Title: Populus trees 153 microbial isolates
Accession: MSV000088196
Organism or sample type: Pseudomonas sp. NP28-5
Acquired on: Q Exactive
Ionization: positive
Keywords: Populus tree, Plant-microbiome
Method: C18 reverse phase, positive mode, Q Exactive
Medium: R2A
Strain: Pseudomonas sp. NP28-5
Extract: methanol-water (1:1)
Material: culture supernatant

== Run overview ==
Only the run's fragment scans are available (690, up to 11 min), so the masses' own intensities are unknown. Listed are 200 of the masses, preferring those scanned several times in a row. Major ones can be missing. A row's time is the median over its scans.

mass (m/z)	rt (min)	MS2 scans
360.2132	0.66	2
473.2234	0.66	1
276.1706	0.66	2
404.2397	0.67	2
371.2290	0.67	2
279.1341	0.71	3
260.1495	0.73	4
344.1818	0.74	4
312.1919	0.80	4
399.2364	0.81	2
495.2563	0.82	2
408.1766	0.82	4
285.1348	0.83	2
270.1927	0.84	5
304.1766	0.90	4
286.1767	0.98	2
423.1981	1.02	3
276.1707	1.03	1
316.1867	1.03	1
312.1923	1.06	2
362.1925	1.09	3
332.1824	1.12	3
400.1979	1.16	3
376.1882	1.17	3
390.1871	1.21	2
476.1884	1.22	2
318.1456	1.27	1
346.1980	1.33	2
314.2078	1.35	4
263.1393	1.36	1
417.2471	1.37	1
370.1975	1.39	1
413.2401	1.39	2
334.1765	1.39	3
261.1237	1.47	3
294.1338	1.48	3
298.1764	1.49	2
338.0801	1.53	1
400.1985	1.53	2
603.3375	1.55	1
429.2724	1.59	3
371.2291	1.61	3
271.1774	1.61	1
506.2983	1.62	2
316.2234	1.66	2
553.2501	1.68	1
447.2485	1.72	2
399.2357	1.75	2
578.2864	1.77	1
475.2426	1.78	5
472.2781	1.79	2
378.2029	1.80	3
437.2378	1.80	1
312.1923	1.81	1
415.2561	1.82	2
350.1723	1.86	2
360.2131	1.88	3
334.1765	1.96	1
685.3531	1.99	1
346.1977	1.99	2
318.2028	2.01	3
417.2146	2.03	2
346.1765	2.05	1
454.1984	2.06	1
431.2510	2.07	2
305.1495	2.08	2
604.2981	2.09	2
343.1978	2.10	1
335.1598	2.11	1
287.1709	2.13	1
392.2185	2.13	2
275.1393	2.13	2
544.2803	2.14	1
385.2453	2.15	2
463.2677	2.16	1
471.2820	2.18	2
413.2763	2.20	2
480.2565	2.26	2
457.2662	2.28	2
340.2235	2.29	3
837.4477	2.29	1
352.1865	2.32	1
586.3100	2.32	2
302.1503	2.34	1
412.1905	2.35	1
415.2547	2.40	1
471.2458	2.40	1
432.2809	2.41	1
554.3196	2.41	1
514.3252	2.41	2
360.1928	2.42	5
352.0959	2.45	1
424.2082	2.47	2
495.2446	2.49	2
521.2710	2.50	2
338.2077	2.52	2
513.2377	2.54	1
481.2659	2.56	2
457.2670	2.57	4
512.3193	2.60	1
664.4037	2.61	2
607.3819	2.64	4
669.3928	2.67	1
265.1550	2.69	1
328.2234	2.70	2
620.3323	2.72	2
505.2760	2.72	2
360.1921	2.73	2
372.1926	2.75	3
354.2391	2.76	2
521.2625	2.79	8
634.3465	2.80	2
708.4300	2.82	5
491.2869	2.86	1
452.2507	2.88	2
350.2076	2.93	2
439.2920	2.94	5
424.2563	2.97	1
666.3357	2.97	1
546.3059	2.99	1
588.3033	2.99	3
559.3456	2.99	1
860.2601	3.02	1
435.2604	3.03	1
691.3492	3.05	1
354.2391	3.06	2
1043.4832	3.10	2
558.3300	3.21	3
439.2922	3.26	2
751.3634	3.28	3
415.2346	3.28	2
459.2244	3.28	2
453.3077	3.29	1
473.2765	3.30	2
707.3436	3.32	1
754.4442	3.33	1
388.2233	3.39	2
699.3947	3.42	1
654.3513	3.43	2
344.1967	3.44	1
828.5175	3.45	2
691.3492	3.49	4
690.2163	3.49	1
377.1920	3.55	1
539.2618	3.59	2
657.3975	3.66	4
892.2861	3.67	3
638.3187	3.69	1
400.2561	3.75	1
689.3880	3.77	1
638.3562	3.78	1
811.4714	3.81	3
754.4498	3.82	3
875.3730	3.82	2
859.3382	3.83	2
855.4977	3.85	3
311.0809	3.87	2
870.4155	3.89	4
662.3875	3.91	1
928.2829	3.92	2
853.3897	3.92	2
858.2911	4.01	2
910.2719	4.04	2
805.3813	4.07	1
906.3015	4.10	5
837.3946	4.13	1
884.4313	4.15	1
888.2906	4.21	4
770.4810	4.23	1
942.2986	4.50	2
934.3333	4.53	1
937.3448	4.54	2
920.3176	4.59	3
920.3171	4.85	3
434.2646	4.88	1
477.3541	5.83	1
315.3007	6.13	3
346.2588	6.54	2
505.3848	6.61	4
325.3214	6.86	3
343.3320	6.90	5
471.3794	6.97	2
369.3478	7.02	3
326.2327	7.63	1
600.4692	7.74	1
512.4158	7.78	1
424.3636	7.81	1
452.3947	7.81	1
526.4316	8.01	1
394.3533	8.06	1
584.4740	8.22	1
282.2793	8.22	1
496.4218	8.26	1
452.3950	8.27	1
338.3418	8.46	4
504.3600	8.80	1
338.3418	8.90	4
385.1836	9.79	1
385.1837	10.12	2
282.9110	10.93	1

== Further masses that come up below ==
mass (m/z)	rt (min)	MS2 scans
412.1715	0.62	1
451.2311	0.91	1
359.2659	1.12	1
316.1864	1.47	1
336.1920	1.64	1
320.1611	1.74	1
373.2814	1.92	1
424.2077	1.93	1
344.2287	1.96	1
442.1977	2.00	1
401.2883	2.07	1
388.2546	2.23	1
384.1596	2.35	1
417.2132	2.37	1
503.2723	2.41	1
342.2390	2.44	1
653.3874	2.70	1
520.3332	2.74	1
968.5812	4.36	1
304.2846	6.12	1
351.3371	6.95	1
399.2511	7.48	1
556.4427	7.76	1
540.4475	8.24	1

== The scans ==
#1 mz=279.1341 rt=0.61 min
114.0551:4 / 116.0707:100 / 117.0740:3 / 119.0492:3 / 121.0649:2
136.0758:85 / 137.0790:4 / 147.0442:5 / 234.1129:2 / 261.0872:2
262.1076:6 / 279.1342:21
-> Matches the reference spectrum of tyrosyl-proline. Formula C14H18N2O4, ion [M+H]+, structure NC(Cc1ccc(O)cc1)C(=O)N1CCCC1C(=O)O. Belongs to Organic acids and derivatives > Carboxylic acids and derivatives.
Assigned peaks: m/z 279.1342 C14H19N2O4+ (precursor); m/z 262.1076 C14H16NO4+ (NH3 lost); m/z 234.1129 C13H16NO3+ (CH3NO lost); m/z 147.0442 C9H7O2+; m/z 136.0758 C8H10NO+ tyrosine immonium; m/z 121.0649 C8H9O+; m/z 119.0492 C8H7O+; m/z 116.0707 C5H10NO2+; m/z 114.0551 C5H8NO2+

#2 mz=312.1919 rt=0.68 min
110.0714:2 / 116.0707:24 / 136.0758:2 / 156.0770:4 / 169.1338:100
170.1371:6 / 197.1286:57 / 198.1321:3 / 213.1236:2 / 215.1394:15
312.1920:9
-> Tentatively Pro-Val-Pro, CC(C)C(NC(=O)C1CCCN1)C(=O)N1CCCC1C(=O)O or a related isomer (C15H25N3O4, [M+H]+). Confidence 0.52. Likely class: Carboxylic acids and derivatives.
Ranked candidates for C15H25N3O4 [M+H]+: Pro-Val-Pro, CC(C)C(NC(=O)C1CCCN1)C(=O)N1CCCC1C(=O)O (42%); Val-pro-pro, CC(C)C(N)C(=O)N1CCCC1C(=O)N1CCCC1C(=O)O (11%); other (47%)
Assigned peaks: m/z 312.1920 C15H26N3O4+ (precursor); m/z 215.1394 C10H19N2O3+ (C5H7NO lost); m/z 197.1286 C10H17N2O2+; m/z 169.1338 C9H17N2O+; m/z 116.0707 C5H10NO2+

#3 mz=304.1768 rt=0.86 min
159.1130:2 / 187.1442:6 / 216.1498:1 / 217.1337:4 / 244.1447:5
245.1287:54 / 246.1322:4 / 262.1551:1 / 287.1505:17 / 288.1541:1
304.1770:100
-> Tentatively N=C(N)NCCCC1NC(=O)C(Cc2ccccc2)NC1=O or a related isomer (C15H21N5O2, [M+H]+). Confidence 0.65. Likely class: Carboxylic acids and derivatives.
Assigned peaks: m/z 304.1770 C15H22N5O2+ (precursor); m/z 287.1505 C15H19N4O2+ (NH3 lost); m/z 245.1287 C14H17N2O2+ (CH5N3 lost); m/z 244.1447 C14H18N3O+ (CH4N2O lost); m/z 217.1337 C13H17N2O+ (C2H5N3O lost); m/z 187.1442 C9H19N2O2+

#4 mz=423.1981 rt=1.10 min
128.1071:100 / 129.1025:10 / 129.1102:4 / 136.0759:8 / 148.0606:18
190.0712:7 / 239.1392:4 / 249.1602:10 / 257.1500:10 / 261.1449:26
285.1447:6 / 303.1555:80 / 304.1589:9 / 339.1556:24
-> Tentatively N-Fructosyl isoleucylglutamate, CCC(C)C(NCC1(O)OCC(O)C(O)C1O)C(=O)NC(CCC(=O)O)C(=O)O or a related isomer (C17H30N2O10, [M+H]+). Confidence 0.52.
Assigned peaks: m/z 339.1556 C16H23N2O6+; m/z 303.1555 C13H23N2O6+; m/z 285.1447 C13H21N2O5+; m/z 261.1449 C11H21N2O5+; m/z 257.1500 C12H21N2O4+; m/z 249.1602 C14H21N2O2+; m/z 190.0712 C7H12NO5+; m/z 148.0606 C5H10NO4+; m/z 136.0759 C8H10NO+; m/z 128.1071 C7H14NO+

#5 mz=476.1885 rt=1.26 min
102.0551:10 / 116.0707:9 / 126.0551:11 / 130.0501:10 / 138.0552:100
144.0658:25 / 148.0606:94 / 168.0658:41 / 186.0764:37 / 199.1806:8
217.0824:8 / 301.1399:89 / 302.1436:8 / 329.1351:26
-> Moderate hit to (anNAM)-Ae, CC(=O)NC1C2OCC(O2)C(O)C1OC(C)C(=O)NC(C)C(=O)NC(CCC(=O)O)C(=O)O; C19H29N3O11 as [M+H]+. The formula is firmer than the structure. Class: Carboxylic acids and derivatives.
Assigned peaks: m/z 329.1351 C14H21N2O7+; m/z 301.1399 C13H21N2O6+; m/z 186.0764 C8H12NO4+; m/z 168.0658 C8H10NO3+; m/z 148.0606 C5H10NO4+; m/z 144.0658 C6H10NO3+; m/z 138.0552 C7H8NO2+; m/z 130.0501 C5H8NO3+; m/z 126.0551 C6H8NO2+; m/z 116.0707 C5H10NO2+; m/z 102.0551 C4H8NO2+

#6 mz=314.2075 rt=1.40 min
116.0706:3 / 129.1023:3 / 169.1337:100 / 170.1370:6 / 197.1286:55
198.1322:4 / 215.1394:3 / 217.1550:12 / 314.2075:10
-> [M+H]+ of C15H27N3O4; probably Pro-Val-Val, CC(C)C(NC(=O)C(NC(=O)C1CCCN1)C(C)C)C(=O)O or a near isomer. Confidence 0.79. Likely class: Polypeptides.
Assigned peaks: m/z 314.2075 C15H28N3O4+ (precursor); m/z 217.1550 C10H21N2O3+ (C5H7NO lost); m/z 197.1286 C10H17N2O2+; m/z 169.1337 C9H17N2O+

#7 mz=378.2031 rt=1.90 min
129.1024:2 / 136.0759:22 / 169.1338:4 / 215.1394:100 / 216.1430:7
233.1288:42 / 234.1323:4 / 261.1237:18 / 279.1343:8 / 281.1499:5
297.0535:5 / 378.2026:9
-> [M+H]+ of C19H27N3O5; probably Tyr-Pro-Val, CC(C)C(NC(=O)C1CCCN1C(=O)C(N)Cc1ccc(O)cc1)C(=O)O or a near isomer. Confidence 0.74. Likely class: Carboxylic acids and derivatives.
Assigned peaks: m/z 378.2026 C19H28N3O5+ (precursor); m/z 281.1499 C14H21N2O4+ (C5H7NO lost); m/z 279.1343 C14H19N2O4+ (C5H9NO lost); m/z 261.1237 C14H17N2O3+; m/z 233.1288 C13H17N2O2+; m/z 215.1394 C10H19N2O3+; m/z 136.0759 C8H10NO+

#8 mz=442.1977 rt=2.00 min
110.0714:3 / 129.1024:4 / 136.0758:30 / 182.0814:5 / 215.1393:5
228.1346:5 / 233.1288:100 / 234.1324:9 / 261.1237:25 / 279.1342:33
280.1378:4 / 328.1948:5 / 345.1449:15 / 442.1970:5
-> Tentatively Pro-Tyr-Tyr, O=C(O)C(Cc1ccc(O)cc1)NC(=O)C(Cc1ccc(O)cc1)NC(=O)C1CCCN1 or a related isomer (C23H27N3O6, [M+H]+). Confidence 0.52. Likely class: Polypeptides.
Ranked candidates for C23H27N3O6 [M+H]+: Pro-Tyr-Tyr, O=C(O)C(Cc1ccc(O)cc1)NC(=O)C(Cc1ccc(O)cc1)NC(=O)C1CCCN1 (38%); other (62%)
Assigned peaks: m/z 442.1970 C23H28N3O6+ (precursor); m/z 345.1449 C18H21N2O5+ (C5H7NO lost); m/z 279.1342 C14H19N2O4+; m/z 261.1237 C14H17N2O3+; m/z 233.1288 C13H17N2O2+; m/z 228.1346 C10H18N3O3+; m/z 215.1393 C10H19N2O3+; m/z 182.0814 C9H12NO3+; m/z 136.0758 C8H10NO+

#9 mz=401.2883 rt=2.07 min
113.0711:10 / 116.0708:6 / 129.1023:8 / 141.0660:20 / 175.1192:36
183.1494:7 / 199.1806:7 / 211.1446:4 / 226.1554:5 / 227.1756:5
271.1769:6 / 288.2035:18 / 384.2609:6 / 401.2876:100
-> [M+H]+ of C18H36N6O4; probably IIR, CCC(C)C(N)C(=O)NC(C(=O)NC(CCCN=C(N)N)C(=O)O)C(C)CC or a near isomer. Confidence 0.80. Likely class: Polypeptides.
Assigned peaks: m/z 401.2876 C18H37N6O4+ (precursor); m/z 384.2609 C18H34N5O4+ (NH3 lost); m/z 288.2035 C12H26N5O3+; m/z 271.1769 C12H23N4O3+; m/z 227.1756 C12H23N2O2+; m/z 226.1554 C11H20N3O2+; m/z 211.1446 C11H19N2O2+; m/z 199.1806 C11H23N2O+; m/z 183.1494 C10H19N2O+; m/z 175.1192 C6H15N4O2+; m/z 141.0660 C6H9N2O2+; m/z 116.0708 C5H10NO2+; m/z 113.0711 C5H9N2O+

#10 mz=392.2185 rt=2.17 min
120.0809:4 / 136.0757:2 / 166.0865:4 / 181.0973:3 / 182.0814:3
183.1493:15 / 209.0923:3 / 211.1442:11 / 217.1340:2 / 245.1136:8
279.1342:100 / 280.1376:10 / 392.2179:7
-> Tentatively Ile-Pro-Tyr, CCC(C)C(N)C(=O)N1CCCC1C(=O)NC(Cc1ccc(O)cc1)C(=O)O or a related isomer (C20H29N3O5, [M+H]+). Confidence 0.52. Likely class: Carboxylic acids and derivatives.
Ranked candidates for C20H29N3O5 [M+H]+: Ile-Pro-Tyr, CCC(C)C(N)C(=O)N1CCCC1C(=O)NC(Cc1ccc(O)cc1)C(=O)O (16%); Leu-Pro-Tyr, CC(C)CC(N)C(=O)N1CCCC1C(=O)NC(Cc1ccc(O)cc1)C(=O)O (11%); other (73%)
Assigned peaks: m/z 392.2179 C20H30N3O5+ (precursor); m/z 279.1342 C14H19N2O4+; m/z 245.1136 C10H17N2O5+; m/z 211.1442 C11H19N2O2+; m/z 183.1493 C10H19N2O+

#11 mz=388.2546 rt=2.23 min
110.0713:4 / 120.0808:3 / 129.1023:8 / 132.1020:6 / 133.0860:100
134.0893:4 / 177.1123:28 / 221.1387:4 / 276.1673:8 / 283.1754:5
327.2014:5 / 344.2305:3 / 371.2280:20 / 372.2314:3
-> Likely Octaethylene glycol, OCCOCCOCCOCCOCCOCCOCCOCCO (C16H34O9, [M+NH4]+). Confidence 0.88. Likely class: Organooxygen compounds.
Ranked candidates for C16H34O9 [M+NH4]+: Octaethylene glycol, OCCOCCOCCOCCOCCOCCOCCOCCO (88%); other (12%)
Assigned peaks: m/z 371.2280 C16H35O9+ (NH3 lost); m/z 327.2014 C14H31O8+ (C2H7NO lost); m/z 283.1754 C12H27O7+; m/z 177.1123 C8H17O4+; m/z 133.0860 C6H13O3+

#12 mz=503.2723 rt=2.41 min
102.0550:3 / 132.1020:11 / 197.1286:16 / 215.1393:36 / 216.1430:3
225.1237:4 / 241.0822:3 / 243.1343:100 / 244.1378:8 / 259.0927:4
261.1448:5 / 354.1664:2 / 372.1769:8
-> Tentatively CC(C)CC(N)C(=O)NC(CCC(=O)O)C(=O)NC(CCC(=O)O)C(=O)NC(CC(C)C)C(=O)O or a related isomer (C22H38N4O9, [M+H]+). Confidence 0.51. Likely class: Polypeptides.
Ranked candidates for C22H38N4O9 [M+H]+: CC(C)CC(N)C(=O)NC(CCC(=O)O)C(=O)NC(CCC(=O)O)C(=O)NC(CC(C)C)C(=O)O (16%); other (84%)
Assigned peaks: m/z 372.1769 C16H26N3O7+; m/z 261.1448 C11H21N2O5+; m/z 259.0927 C10H15N2O6+; m/z 243.1343 C11H19N2O4+; m/z 215.1393 C10H19N2O3+; m/z 197.1286 C10H17N2O2+; m/z 132.1020 C6H14NO2+

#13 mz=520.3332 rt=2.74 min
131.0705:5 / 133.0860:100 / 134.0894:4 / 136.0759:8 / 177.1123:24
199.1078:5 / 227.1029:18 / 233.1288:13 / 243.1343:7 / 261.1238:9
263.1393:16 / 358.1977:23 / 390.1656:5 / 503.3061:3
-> [M+NH4]+ of C22H46O12; probably undecaethylene glycol, OCCOCCOCCOCCOCCOCCOCCOCCOCCOCCOCCO or a near isomer. Confidence 0.78. Likely class: Organooxygen compounds.
Ranked candidates for C22H46O12 [M+NH4]+: undecaethylene glycol, OCCOCCOCCOCCOCCOCCOCCOCCOCCOCCOCCO (39%); other (61%)
Assigned peaks: m/z 177.1123 C8H17O4+; m/z 133.0860 C6H13O3+; m/z 131.0705 C6H11O3+

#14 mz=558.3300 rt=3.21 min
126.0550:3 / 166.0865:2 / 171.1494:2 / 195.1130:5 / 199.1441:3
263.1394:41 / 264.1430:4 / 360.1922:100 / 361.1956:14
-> [M+H]+ of C29H43N5O6; probably CC(C)C(N)C(=O)NC(C(=O)N1CCCC1C(=O)N1CCCC1C(=O)NC(Cc1ccccc1)C(=O)O)C(C)C or a near isomer. Confidence 0.78. Likely class: Polypeptides.
Assigned peaks: m/z 360.1922 C19H26N3O4+; m/z 263.1394 C14H19N2O3+; m/z 195.1130 C10H15N2O2+

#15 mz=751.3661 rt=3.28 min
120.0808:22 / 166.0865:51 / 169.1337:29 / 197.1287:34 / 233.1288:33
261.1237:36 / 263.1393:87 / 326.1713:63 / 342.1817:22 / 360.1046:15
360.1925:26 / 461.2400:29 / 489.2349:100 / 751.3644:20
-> [M+H]+ of C38H50N6O10; probably CC(C)C(NC(=O)C1CCCN1C(=O)C(N)Cc1ccc(O)cc1)C(=O)NC(CCC(=O)O)C(=O)N1CCCC1C(=O)NC(Cc1ccccc1)C(=O)O or a near isomer. Confidence 0.77. Likely class: Carboxylic acids and derivatives.
Assigned peaks: m/z 751.3644 C38H51N6O10+ (precursor); m/z 489.2349 C24H33N4O7+; m/z 360.1925 C19H26N3O4+; m/z 360.1046 C13H18N3O9+; m/z 342.1817 C19H24N3O3+; m/z 326.1713 C15H24N3O5+; m/z 263.1393 C14H19N2O3+; m/z 261.1237 C14H17N2O3+; m/z 233.1288 C13H17N2O2+; m/z 197.1287 C10H17N2O2+; m/z 169.1337 C9H17N2O+; m/z 166.0865 C9H12NO2+

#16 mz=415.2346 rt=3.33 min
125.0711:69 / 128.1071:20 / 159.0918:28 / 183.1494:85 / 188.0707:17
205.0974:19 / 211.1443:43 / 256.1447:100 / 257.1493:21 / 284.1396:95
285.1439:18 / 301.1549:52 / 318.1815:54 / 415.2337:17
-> Tentatively CCC(C)C(NC(=O)C(Cc1c[nH]c2ccccc12)NC(=O)C1CCCN1)C(=O)O or a related isomer (C22H30N4O4, [M+H]+). Confidence 0.51. Likely class: Carboxylic acids and derivatives.
Assigned peaks: m/z 415.2337 C22H31N4O4+ (precursor); m/z 318.1815 C17H24N3O3+ (C5H7NO lost); m/z 301.1549 C17H21N2O3+; m/z 284.1396 C16H18N3O2+; m/z 256.1447 C15H18N3O+; m/z 211.1443 C11H19N2O2+; m/z 205.0974 C11H13N2O2+; m/z 188.0707 C11H10NO2+; m/z 183.1494 C10H19N2O+; m/z 159.0918 C10H11N2+; m/z 128.1071 C7H14NO+; m/z 125.0711 C6H9N2O+

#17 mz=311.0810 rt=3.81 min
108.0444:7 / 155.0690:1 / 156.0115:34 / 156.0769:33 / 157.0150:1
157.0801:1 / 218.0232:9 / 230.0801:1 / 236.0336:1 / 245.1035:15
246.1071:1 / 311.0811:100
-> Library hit: Sulfadimethoxine; C12H14N4O4S; [M+H]+; COc1cc(NS(=O)(=O)c2ccc(N)cc2)nc(OC)n1. (Benzenoids > Benzene and substituted derivatives).
Assigned peaks: m/z 311.0811 C12H15N4O4S+ (precursor); m/z 245.1035 C12H13N4O2+ (H2O2S lost); m/z 218.0232 C6H8N3O4S+ (C6H7N lost); m/z 156.0769 C6H10N3O2+; m/z 156.0115 C6H6NO2S+; m/z 108.0444 C6H6NO+

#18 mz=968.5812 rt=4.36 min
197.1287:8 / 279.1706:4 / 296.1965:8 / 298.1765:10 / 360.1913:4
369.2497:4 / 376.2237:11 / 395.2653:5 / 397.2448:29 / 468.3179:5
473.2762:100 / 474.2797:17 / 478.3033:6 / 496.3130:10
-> Tentatively CC(C)CC(NC(=O)C(Cc1ccccc1)NC(=O)C1CCCN1C(=O)C1CCCN1C(=O)C(NC(=O)C(NC(=O)C(NC(=O)C1CCCN1C(=O)C(N)C(C)O)C(C)C)C(C)C)C(C)C)C(=O)O or a related isomer (C49H77N9O11, [M+H]+). Confidence 0.50. Likely class: Polypeptides.
Ranked candidates for C49H77N9O11 [M+H]+: CC(C)CC(NC(=O)C(Cc1ccccc1)NC(=O)C1CCCN1C(=O)C1CCCN1C(=O)C(NC(=O)C(NC(=O)C(NC(=O)C1CCCN1C(=O)C(N)C(C)O)C(C)C)C(C)C)C(C)C)C(=O)O (38%); other (62%)
Assigned peaks: m/z 360.1913 C19H26N3O4+; m/z 298.1765 C14H24N3O4+; m/z 296.1965 C15H26N3O3+; m/z 279.1706 C15H23N2O3+; m/z 197.1287 C10H17N2O2+

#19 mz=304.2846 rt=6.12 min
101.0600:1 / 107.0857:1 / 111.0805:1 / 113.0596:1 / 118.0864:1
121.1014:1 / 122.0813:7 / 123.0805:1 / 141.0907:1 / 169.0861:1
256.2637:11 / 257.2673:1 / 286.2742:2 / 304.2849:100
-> Tentatively N,N-bis(2-hydroxyethyl)tridecan-1-amine oxide, CCCCCCCCCCCCC[N+]([O-])(CCO)CCO or a related isomer (C17H37NO3, [M+H]+). Confidence 0.66. Likely class: Organonitrogen compounds.
Assigned peaks: m/z 304.2849 C17H38NO3+ (precursor); m/z 286.2742 C17H36NO2+ (H2O lost); m/z 256.2637 C16H34NO+ (CH4O2 lost); m/z 141.0907 C8H13O2+; m/z 123.0805 C8H11O+; m/z 122.0813 C4H12NO3+; m/z 121.1014 C9H13+; m/z 118.0864 C5H12NO2+; m/z 113.0596 C6H9O2+; m/z 111.0805 C7H11O+; m/z 107.0857 C8H11+; m/z 101.0600 C5H9O2+

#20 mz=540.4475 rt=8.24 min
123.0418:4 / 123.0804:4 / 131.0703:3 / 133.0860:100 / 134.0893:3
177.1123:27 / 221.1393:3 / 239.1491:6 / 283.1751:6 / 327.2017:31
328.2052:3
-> Tentatively CCCCCCCCCCCCCCOCCOCCOCCOCCOCCOCCOCCO or a related isomer (C28H58O8, [M+NH4]+). Confidence 0.51. Likely class: Organooxygen compounds.
Assigned peaks: m/z 327.2017 C14H31O8+; m/z 283.1751 C12H27O7+; m/z 239.1491 C10H23O6+

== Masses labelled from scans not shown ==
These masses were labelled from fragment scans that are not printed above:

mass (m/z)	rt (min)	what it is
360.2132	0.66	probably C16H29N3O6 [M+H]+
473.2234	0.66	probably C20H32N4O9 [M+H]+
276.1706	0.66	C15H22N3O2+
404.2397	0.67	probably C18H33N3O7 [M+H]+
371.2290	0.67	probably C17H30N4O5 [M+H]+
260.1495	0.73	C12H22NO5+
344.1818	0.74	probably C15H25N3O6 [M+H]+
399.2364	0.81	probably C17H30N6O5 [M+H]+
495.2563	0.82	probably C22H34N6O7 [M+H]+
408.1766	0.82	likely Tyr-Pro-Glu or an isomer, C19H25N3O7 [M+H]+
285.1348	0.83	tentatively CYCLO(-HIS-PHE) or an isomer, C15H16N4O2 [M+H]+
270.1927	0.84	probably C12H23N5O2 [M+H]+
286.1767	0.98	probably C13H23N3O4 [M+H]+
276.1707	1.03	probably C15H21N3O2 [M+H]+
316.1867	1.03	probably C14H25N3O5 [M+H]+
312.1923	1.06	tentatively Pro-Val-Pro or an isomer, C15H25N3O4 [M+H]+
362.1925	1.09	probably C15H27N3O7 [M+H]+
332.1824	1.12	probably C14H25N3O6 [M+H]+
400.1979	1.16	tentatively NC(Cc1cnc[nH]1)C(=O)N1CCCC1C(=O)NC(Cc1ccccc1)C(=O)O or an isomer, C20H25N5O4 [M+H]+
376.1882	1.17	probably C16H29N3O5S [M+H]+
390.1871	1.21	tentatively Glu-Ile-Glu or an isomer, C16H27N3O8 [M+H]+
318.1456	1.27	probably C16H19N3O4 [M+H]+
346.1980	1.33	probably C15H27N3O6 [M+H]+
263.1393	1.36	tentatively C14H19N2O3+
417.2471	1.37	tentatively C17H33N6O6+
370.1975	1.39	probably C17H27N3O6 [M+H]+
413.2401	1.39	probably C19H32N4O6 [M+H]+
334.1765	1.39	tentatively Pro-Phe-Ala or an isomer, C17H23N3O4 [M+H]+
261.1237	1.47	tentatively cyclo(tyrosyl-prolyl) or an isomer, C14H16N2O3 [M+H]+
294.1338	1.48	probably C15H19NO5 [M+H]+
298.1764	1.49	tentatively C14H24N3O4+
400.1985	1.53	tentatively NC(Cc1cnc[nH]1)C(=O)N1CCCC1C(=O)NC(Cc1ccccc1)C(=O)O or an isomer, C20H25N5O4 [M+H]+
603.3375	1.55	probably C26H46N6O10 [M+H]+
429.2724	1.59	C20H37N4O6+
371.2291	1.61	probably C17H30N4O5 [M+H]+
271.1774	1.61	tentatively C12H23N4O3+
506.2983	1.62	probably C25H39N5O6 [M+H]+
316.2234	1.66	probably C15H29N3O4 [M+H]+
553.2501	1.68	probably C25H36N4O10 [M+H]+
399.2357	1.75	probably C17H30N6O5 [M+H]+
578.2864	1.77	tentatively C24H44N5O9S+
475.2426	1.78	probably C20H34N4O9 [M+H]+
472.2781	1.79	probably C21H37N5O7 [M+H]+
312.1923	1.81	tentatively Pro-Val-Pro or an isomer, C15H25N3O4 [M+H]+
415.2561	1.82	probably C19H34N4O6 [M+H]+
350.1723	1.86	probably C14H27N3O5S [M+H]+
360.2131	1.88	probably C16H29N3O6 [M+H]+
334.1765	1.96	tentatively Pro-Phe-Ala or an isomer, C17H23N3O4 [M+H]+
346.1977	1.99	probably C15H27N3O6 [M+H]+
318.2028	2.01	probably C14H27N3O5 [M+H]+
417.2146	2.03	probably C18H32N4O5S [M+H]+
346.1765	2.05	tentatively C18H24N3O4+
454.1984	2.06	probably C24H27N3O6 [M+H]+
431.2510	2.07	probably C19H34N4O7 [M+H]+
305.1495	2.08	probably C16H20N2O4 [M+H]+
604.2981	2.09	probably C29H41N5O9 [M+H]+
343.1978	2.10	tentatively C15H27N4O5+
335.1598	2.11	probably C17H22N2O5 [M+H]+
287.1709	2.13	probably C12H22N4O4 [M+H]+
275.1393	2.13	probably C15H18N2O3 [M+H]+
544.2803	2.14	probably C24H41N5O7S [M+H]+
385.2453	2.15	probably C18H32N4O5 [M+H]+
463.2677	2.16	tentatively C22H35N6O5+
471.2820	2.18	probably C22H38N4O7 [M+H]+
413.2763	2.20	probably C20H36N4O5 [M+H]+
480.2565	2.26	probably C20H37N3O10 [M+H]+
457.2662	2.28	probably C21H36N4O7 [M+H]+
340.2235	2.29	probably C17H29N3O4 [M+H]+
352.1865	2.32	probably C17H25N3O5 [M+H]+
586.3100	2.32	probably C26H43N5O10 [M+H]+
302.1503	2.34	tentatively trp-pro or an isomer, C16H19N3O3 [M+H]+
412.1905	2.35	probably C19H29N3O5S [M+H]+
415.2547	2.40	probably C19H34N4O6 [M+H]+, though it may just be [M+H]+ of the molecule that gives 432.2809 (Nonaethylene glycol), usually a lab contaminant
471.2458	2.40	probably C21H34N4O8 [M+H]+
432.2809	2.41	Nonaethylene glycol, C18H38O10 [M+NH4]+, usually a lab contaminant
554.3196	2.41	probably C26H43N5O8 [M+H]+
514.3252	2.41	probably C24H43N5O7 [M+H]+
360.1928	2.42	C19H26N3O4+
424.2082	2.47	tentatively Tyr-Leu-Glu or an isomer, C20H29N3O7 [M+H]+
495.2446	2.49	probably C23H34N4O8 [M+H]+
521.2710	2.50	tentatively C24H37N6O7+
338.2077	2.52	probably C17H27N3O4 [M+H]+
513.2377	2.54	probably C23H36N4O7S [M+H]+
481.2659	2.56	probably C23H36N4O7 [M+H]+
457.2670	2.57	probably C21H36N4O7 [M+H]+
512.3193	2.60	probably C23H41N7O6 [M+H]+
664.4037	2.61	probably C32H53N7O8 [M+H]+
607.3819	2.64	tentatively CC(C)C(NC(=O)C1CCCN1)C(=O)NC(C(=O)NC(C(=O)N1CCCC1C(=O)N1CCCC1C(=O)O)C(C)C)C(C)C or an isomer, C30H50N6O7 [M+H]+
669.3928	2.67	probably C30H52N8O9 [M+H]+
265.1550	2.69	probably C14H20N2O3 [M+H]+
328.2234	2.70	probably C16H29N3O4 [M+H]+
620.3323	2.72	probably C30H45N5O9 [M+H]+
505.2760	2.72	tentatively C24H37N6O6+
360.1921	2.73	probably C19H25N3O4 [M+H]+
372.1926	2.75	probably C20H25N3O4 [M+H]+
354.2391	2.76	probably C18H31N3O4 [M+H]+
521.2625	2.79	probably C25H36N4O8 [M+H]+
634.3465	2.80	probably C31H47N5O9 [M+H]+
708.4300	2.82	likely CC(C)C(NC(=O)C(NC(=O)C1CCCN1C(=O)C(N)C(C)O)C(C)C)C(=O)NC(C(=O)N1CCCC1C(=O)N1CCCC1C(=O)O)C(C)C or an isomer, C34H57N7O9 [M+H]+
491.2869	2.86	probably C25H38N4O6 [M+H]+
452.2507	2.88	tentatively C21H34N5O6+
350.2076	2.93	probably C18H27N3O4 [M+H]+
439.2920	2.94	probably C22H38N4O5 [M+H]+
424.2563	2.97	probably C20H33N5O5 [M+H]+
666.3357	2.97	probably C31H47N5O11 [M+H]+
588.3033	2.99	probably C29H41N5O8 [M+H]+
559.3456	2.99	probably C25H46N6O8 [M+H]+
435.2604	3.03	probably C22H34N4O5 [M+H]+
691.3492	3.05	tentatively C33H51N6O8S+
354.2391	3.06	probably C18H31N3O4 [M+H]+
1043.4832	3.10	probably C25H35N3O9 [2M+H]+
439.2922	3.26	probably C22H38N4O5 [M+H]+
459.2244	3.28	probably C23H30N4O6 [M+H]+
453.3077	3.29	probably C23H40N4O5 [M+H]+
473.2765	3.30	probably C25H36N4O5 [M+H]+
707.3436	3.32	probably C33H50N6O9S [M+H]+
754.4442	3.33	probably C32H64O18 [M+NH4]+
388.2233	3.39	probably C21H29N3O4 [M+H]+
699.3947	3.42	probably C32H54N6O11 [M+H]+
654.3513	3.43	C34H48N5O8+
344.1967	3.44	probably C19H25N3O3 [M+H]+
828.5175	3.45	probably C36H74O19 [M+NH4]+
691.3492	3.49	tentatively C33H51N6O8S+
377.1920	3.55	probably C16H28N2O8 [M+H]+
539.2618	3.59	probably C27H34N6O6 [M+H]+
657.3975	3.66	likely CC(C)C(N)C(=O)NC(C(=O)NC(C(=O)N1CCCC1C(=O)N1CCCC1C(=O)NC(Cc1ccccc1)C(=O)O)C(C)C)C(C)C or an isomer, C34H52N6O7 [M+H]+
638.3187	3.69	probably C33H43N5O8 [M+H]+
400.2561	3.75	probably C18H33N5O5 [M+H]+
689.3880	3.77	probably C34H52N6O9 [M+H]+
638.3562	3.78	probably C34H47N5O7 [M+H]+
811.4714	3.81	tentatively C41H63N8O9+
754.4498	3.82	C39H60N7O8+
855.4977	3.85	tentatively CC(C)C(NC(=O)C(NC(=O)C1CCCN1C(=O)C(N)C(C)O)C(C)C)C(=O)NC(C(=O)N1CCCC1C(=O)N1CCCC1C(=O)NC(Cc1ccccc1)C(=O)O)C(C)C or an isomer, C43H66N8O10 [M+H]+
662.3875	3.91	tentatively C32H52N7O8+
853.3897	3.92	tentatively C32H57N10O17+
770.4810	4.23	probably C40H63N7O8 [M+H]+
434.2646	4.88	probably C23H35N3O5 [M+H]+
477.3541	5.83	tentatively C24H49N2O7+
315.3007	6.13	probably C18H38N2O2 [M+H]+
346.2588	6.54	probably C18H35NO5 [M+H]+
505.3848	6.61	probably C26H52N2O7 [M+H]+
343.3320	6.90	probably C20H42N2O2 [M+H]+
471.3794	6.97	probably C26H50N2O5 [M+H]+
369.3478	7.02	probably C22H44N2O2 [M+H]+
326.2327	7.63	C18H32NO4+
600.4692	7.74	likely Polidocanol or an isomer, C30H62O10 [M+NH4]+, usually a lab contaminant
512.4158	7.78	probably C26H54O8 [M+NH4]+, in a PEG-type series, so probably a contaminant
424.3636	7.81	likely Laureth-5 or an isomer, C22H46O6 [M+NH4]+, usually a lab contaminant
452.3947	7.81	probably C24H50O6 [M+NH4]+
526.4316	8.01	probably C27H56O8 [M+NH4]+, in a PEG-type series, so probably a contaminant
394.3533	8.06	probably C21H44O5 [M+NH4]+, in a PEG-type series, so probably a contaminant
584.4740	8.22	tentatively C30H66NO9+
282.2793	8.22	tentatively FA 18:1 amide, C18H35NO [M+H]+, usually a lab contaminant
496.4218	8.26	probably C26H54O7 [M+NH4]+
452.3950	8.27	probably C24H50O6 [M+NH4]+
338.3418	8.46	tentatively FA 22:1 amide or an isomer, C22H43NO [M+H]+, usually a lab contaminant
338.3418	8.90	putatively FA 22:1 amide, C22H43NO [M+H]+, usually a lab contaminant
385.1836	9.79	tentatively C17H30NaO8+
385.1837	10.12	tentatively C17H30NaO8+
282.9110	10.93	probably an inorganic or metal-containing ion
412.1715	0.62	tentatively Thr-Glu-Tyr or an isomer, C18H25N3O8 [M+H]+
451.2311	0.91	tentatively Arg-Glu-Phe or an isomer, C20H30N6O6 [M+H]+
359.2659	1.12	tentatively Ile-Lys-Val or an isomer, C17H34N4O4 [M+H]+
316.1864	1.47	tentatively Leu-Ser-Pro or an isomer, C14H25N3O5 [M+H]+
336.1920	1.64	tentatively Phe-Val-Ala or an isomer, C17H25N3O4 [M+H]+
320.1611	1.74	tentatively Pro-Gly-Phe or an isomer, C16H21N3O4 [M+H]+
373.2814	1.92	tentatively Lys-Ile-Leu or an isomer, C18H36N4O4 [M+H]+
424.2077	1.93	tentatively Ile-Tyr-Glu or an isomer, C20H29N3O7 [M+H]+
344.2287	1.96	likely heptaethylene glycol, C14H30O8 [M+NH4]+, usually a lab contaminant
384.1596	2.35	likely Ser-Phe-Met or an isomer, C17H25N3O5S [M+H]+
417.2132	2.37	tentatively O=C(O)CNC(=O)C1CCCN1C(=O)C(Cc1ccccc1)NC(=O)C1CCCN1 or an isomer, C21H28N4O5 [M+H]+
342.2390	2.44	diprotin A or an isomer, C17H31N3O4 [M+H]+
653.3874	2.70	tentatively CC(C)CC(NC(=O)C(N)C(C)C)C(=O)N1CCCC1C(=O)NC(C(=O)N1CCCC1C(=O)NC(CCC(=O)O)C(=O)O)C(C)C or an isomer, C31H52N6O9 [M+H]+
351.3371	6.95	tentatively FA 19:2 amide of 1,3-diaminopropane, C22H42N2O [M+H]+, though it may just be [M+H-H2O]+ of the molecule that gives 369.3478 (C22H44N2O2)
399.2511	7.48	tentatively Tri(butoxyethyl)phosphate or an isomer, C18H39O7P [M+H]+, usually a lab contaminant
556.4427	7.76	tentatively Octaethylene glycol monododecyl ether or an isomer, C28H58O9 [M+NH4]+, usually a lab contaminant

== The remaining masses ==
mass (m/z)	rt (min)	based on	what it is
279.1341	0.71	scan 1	putatively tyrosyl-proline, C14H18N2O4 [M+H]+
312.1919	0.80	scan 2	tentatively Pro-Val-Pro or an isomer, C15H25N3O4 [M+H]+
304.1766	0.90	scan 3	tentatively N=C(N)NCCCC1NC(=O)C(Cc2ccccc2)NC1=O or an isomer, C15H21N5O2 [M+H]+
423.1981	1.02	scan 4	tentatively N-Fructosyl isoleucylglutamate or an isomer, C17H30N2O10 [M+H]+
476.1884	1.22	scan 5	tentatively (anNAM)-Ae or an isomer, C19H29N3O11 [M+H]+
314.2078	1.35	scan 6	likely Pro-Val-Val or an isomer, C15H27N3O4 [M+H]+
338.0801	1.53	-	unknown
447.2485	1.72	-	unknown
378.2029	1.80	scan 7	likely Tyr-Pro-Val or an isomer, C19H27N3O5 [M+H]+
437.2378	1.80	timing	probably [M+Na]+ of the molecule that gives 415.2561 (C19H34N4O6)
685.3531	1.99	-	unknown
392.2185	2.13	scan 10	tentatively Ile-Pro-Tyr or an isomer, C20H29N3O5 [M+H]+
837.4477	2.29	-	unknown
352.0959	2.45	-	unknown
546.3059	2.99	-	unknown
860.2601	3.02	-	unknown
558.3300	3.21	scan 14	likely CC(C)C(N)C(=O)NC(C(=O)N1CCCC1C(=O)N1CCCC1C(=O)NC(Cc1ccccc1)C(=O)O)C(C)C or an isomer, C29H43N5O6 [M+H]+
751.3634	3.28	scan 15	likely CC(C)C(NC(=O)C1CCCN1C(=O)C(N)Cc1ccc(O)cc1)C(=O)NC(CCC(=O)O)C(=O)N1CCCC1C(=O)NC(Cc1ccccc1)C(=O)O or an isomer, C38H50N6O10 [M+H]+
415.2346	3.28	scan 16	tentatively CCC(C)C(NC(=O)C(Cc1c[nH]c2ccccc12)NC(=O)C1CCCN1)C(=O)O or an isomer, C22H30N4O4 [M+H]+
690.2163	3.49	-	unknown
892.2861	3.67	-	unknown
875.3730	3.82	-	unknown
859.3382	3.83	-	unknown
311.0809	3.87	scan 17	putatively Sulfadimethoxine, C12H14N4O4S [M+H]+, often an added standard
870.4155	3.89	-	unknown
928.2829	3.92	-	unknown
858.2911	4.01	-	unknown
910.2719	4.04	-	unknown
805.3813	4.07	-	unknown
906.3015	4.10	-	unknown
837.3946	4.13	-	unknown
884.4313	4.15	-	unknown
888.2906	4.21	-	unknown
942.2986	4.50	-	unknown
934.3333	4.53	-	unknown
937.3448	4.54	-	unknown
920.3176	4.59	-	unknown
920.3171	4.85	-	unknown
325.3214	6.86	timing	probably [M+H-H2O]+ of the molecule that gives 343.3320 (C20H42N2O2)
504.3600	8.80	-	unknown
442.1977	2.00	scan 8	tentatively Pro-Tyr-Tyr or an isomer, C23H27N3O6 [M+H]+
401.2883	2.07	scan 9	likely IIR or an isomer, C18H36N6O4 [M+H]+
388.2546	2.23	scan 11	likely Octaethylene glycol, C16H34O9 [M+NH4]+, usually a lab contaminant
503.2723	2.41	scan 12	tentatively CC(C)CC(N)C(=O)NC(CCC(=O)O)C(=O)NC(CCC(=O)O)C(=O)NC(CC(C)C)C(=O)O or an isomer, C22H38N4O9 [M+H]+
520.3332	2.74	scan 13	likely undecaethylene glycol or an isomer, C22H46O12 [M+NH4]+, usually a lab contaminant
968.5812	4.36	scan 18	tentatively CC(C)CC(NC(=O)C(Cc1ccccc1)NC(=O)C1CCCN1C(=O)C1CCCN1C(=O)C(NC(=O)C(NC(=O)C(NC(=O)C1CCCN1C(=O)C(N)C(C)O)C(C)C)C(C)C)C(C)C)C(=O)O or an isomer, C49H77N9O11 [M+H]+
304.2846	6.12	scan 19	tentatively N,N-bis(2-hydroxyethyl)tridecan-1-amine oxide or an isomer, C17H37NO3 [M+H]+, usually a lab contaminant
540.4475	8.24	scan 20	tentatively CCCCCCCCCCCCCCOCCOCCOCCOCCOCCOCCOCCO or an isomer, C28H58O8 [M+NH4]+, usually a lab contaminant

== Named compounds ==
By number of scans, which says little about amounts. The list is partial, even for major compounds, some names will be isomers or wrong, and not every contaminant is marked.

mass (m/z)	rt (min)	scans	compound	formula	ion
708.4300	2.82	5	likely CC(C)C(NC(=O)C(NC(=O)C1CCCN1C(=O)C(N)C(C)O)C(C)C)C(=O)NC(C(=O)N1CCCC1C(=O)N1CCCC1C(=O)O)C(C)C or an isomer	C34H57N7O9	[M+H]+
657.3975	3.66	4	likely CC(C)C(N)C(=O)NC(C(=O)NC(C(=O)N1CCCC1C(=O)N1CCCC1C(=O)NC(Cc1ccccc1)C(=O)O)C(C)C)C(C)C or an isomer	C34H52N6O7	[M+H]+
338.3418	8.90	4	putatively FA 22:1 amide, usually a lab contaminant	C22H43NO	[M+H]+
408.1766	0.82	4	likely Tyr-Pro-Glu or an isomer	C19H25N3O7	[M+H]+
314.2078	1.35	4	likely Pro-Val-Val or an isomer	C15H27N3O4	[M+H]+
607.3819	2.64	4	tentatively CC(C)C(NC(=O)C1CCCN1)C(=O)NC(C(=O)NC(C(=O)N1CCCC1C(=O)N1CCCC1C(=O)O)C(C)C)C(C)C or an isomer	C30H50N6O7	[M+H]+
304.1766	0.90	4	tentatively N=C(N)NCCCC1NC(=O)C(Cc2ccccc2)NC1=O or an isomer	C15H21N5O2	[M+H]+
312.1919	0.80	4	tentatively Pro-Val-Pro or an isomer	C15H25N3O4	[M+H]+
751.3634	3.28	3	likely CC(C)C(NC(=O)C1CCCN1C(=O)C(N)Cc1ccc(O)cc1)C(=O)NC(CCC(=O)O)C(=O)N1CCCC1C(=O)NC(Cc1ccccc1)C(=O)O or an isomer	C38H50N6O10	[M+H]+
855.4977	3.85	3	tentatively CC(C)C(NC(=O)C(NC(=O)C1CCCN1C(=O)C(N)C(C)O)C(C)C)C(=O)NC(C(=O)N1CCCC1C(=O)N1CCCC1C(=O)NC(Cc1ccccc1)C(=O)O)C(C)C or an isomer	C43H66N8O10	[M+H]+
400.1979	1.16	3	tentatively NC(Cc1cnc[nH]1)C(=O)N1CCCC1C(=O)NC(Cc1ccccc1)C(=O)O or an isomer	C20H25N5O4	[M+H]+
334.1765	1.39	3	tentatively Pro-Phe-Ala or an isomer	C17H23N3O4	[M+H]+
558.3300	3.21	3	likely CC(C)C(N)C(=O)NC(C(=O)N1CCCC1C(=O)N1CCCC1C(=O)NC(Cc1ccccc1)C(=O)O)C(C)C or an isomer	C29H43N5O6	[M+H]+
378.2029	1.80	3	likely Tyr-Pro-Val or an isomer	C19H27N3O5	[M+H]+
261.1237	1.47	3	tentatively cyclo(tyrosyl-prolyl) or an isomer	C14H16N2O3	[M+H]+
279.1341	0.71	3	putatively tyrosyl-proline	C14H18N2O4	[M+H]+
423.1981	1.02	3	tentatively N-Fructosyl isoleucylglutamate or an isomer	C17H30N2O10	[M+H]+
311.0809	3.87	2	putatively Sulfadimethoxine, often an added standard	C12H14N4O4S	[M+H]+
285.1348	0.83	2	tentatively CYCLO(-HIS-PHE) or an isomer	C15H16N4O2	[M+H]+
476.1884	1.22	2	tentatively (anNAM)-Ae or an isomer	C19H29N3O11	[M+H]+
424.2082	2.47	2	tentatively Tyr-Leu-Glu or an isomer	C20H29N3O7	[M+H]+
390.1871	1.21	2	tentatively Glu-Ile-Glu or an isomer	C16H27N3O8	[M+H]+
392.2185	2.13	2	tentatively Ile-Pro-Tyr or an isomer	C20H29N3O5	[M+H]+
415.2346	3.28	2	tentatively CCC(C)C(NC(=O)C(Cc1c[nH]c2ccccc12)NC(=O)C1CCCN1)C(=O)O or an isomer	C22H30N4O4	[M+H]+
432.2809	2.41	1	Nonaethylene glycol, usually a lab contaminant	C18H38O10	[M+NH4]+
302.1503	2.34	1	tentatively trp-pro or an isomer	C16H19N3O3	[M+H]+
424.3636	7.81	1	likely Laureth-5 or an isomer, usually a lab contaminant	C22H46O6	[M+NH4]+
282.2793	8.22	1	tentatively FA 18:1 amide, usually a lab contaminant	C18H35NO	[M+H]+
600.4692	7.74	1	likely Polidocanol or an isomer, usually a lab contaminant	C30H62O10	[M+NH4]+
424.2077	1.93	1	tentatively Ile-Tyr-Glu or an isomer	C20H29N3O7	[M+H]+
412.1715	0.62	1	tentatively Thr-Glu-Tyr or an isomer	C18H25N3O8	[M+H]+
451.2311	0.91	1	tentatively Arg-Glu-Phe or an isomer	C20H30N6O6	[M+H]+
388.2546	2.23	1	likely Octaethylene glycol, usually a lab contaminant	C16H34O9	[M+NH4]+
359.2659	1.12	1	tentatively Ile-Lys-Val or an isomer	C17H34N4O4	[M+H]+
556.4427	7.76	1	tentatively Octaethylene glycol monododecyl ether or an isomer, usually a lab contaminant	C28H58O9	[M+NH4]+
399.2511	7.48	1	tentatively Tri(butoxyethyl)phosphate or an isomer, usually a lab contaminant	C18H39O7P	[M+H]+
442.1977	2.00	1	tentatively Pro-Tyr-Tyr or an isomer	C23H27N3O6	[M+H]+
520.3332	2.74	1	likely undecaethylene glycol or an isomer, usually a lab contaminant	C22H46O12	[M+NH4]+
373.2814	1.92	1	tentatively Lys-Ile-Leu or an isomer	C18H36N4O4	[M+H]+
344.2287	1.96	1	likely heptaethylene glycol, usually a lab contaminant	C14H30O8	[M+NH4]+
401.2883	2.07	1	likely IIR or an isomer	C18H36N6O4	[M+H]+
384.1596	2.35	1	likely Ser-Phe-Met or an isomer	C17H25N3O5S	[M+H]+
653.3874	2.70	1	tentatively CC(C)CC(NC(=O)C(N)C(C)C)C(=O)N1CCCC1C(=O)NC(C(=O)N1CCCC1C(=O)NC(CCC(=O)O)C(=O)O)C(C)C or an isomer	C31H52N6O9	[M+H]+
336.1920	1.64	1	tentatively Phe-Val-Ala or an isomer	C17H25N3O4	[M+H]+
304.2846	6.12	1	tentatively N,N-bis(2-hydroxyethyl)tridecan-1-amine oxide or an isomer, usually a lab contaminant	C17H37NO3	[M+H]+
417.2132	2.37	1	tentatively O=C(O)CNC(=O)C1CCCN1C(=O)C(Cc1ccccc1)NC(=O)C1CCCN1 or an isomer	C21H28N4O5	[M+H]+
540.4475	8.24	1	tentatively CCCCCCCCCCCCCCOCCOCCOCCOCCOCCOCCOCCO or an isomer, usually a lab contaminant	C28H58O8	[M+NH4]+
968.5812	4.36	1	tentatively CC(C)CC(NC(=O)C(Cc1ccccc1)NC(=O)C1CCCN1C(=O)C1CCCN1C(=O)C(NC(=O)C(NC(=O)C(NC(=O)C1CCCN1C(=O)C(N)C(C)O)C(C)C)C(C)C)C(C)C)C(=O)O or an isomer	C49H77N9O11	[M+H]+
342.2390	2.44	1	diprotin A or an isomer	C17H31N3O4	[M+H]+
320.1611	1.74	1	tentatively Pro-Gly-Phe or an isomer	C16H21N3O4	[M+H]+
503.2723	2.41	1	tentatively CC(C)CC(N)C(=O)NC(CCC(=O)O)C(=O)NC(CCC(=O)O)C(=O)NC(CC(C)C)C(=O)O or an isomer	C22H38N4O9	[M+H]+
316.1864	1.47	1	tentatively Leu-Ser-Pro or an isomer	C14H25N3O5	[M+H]+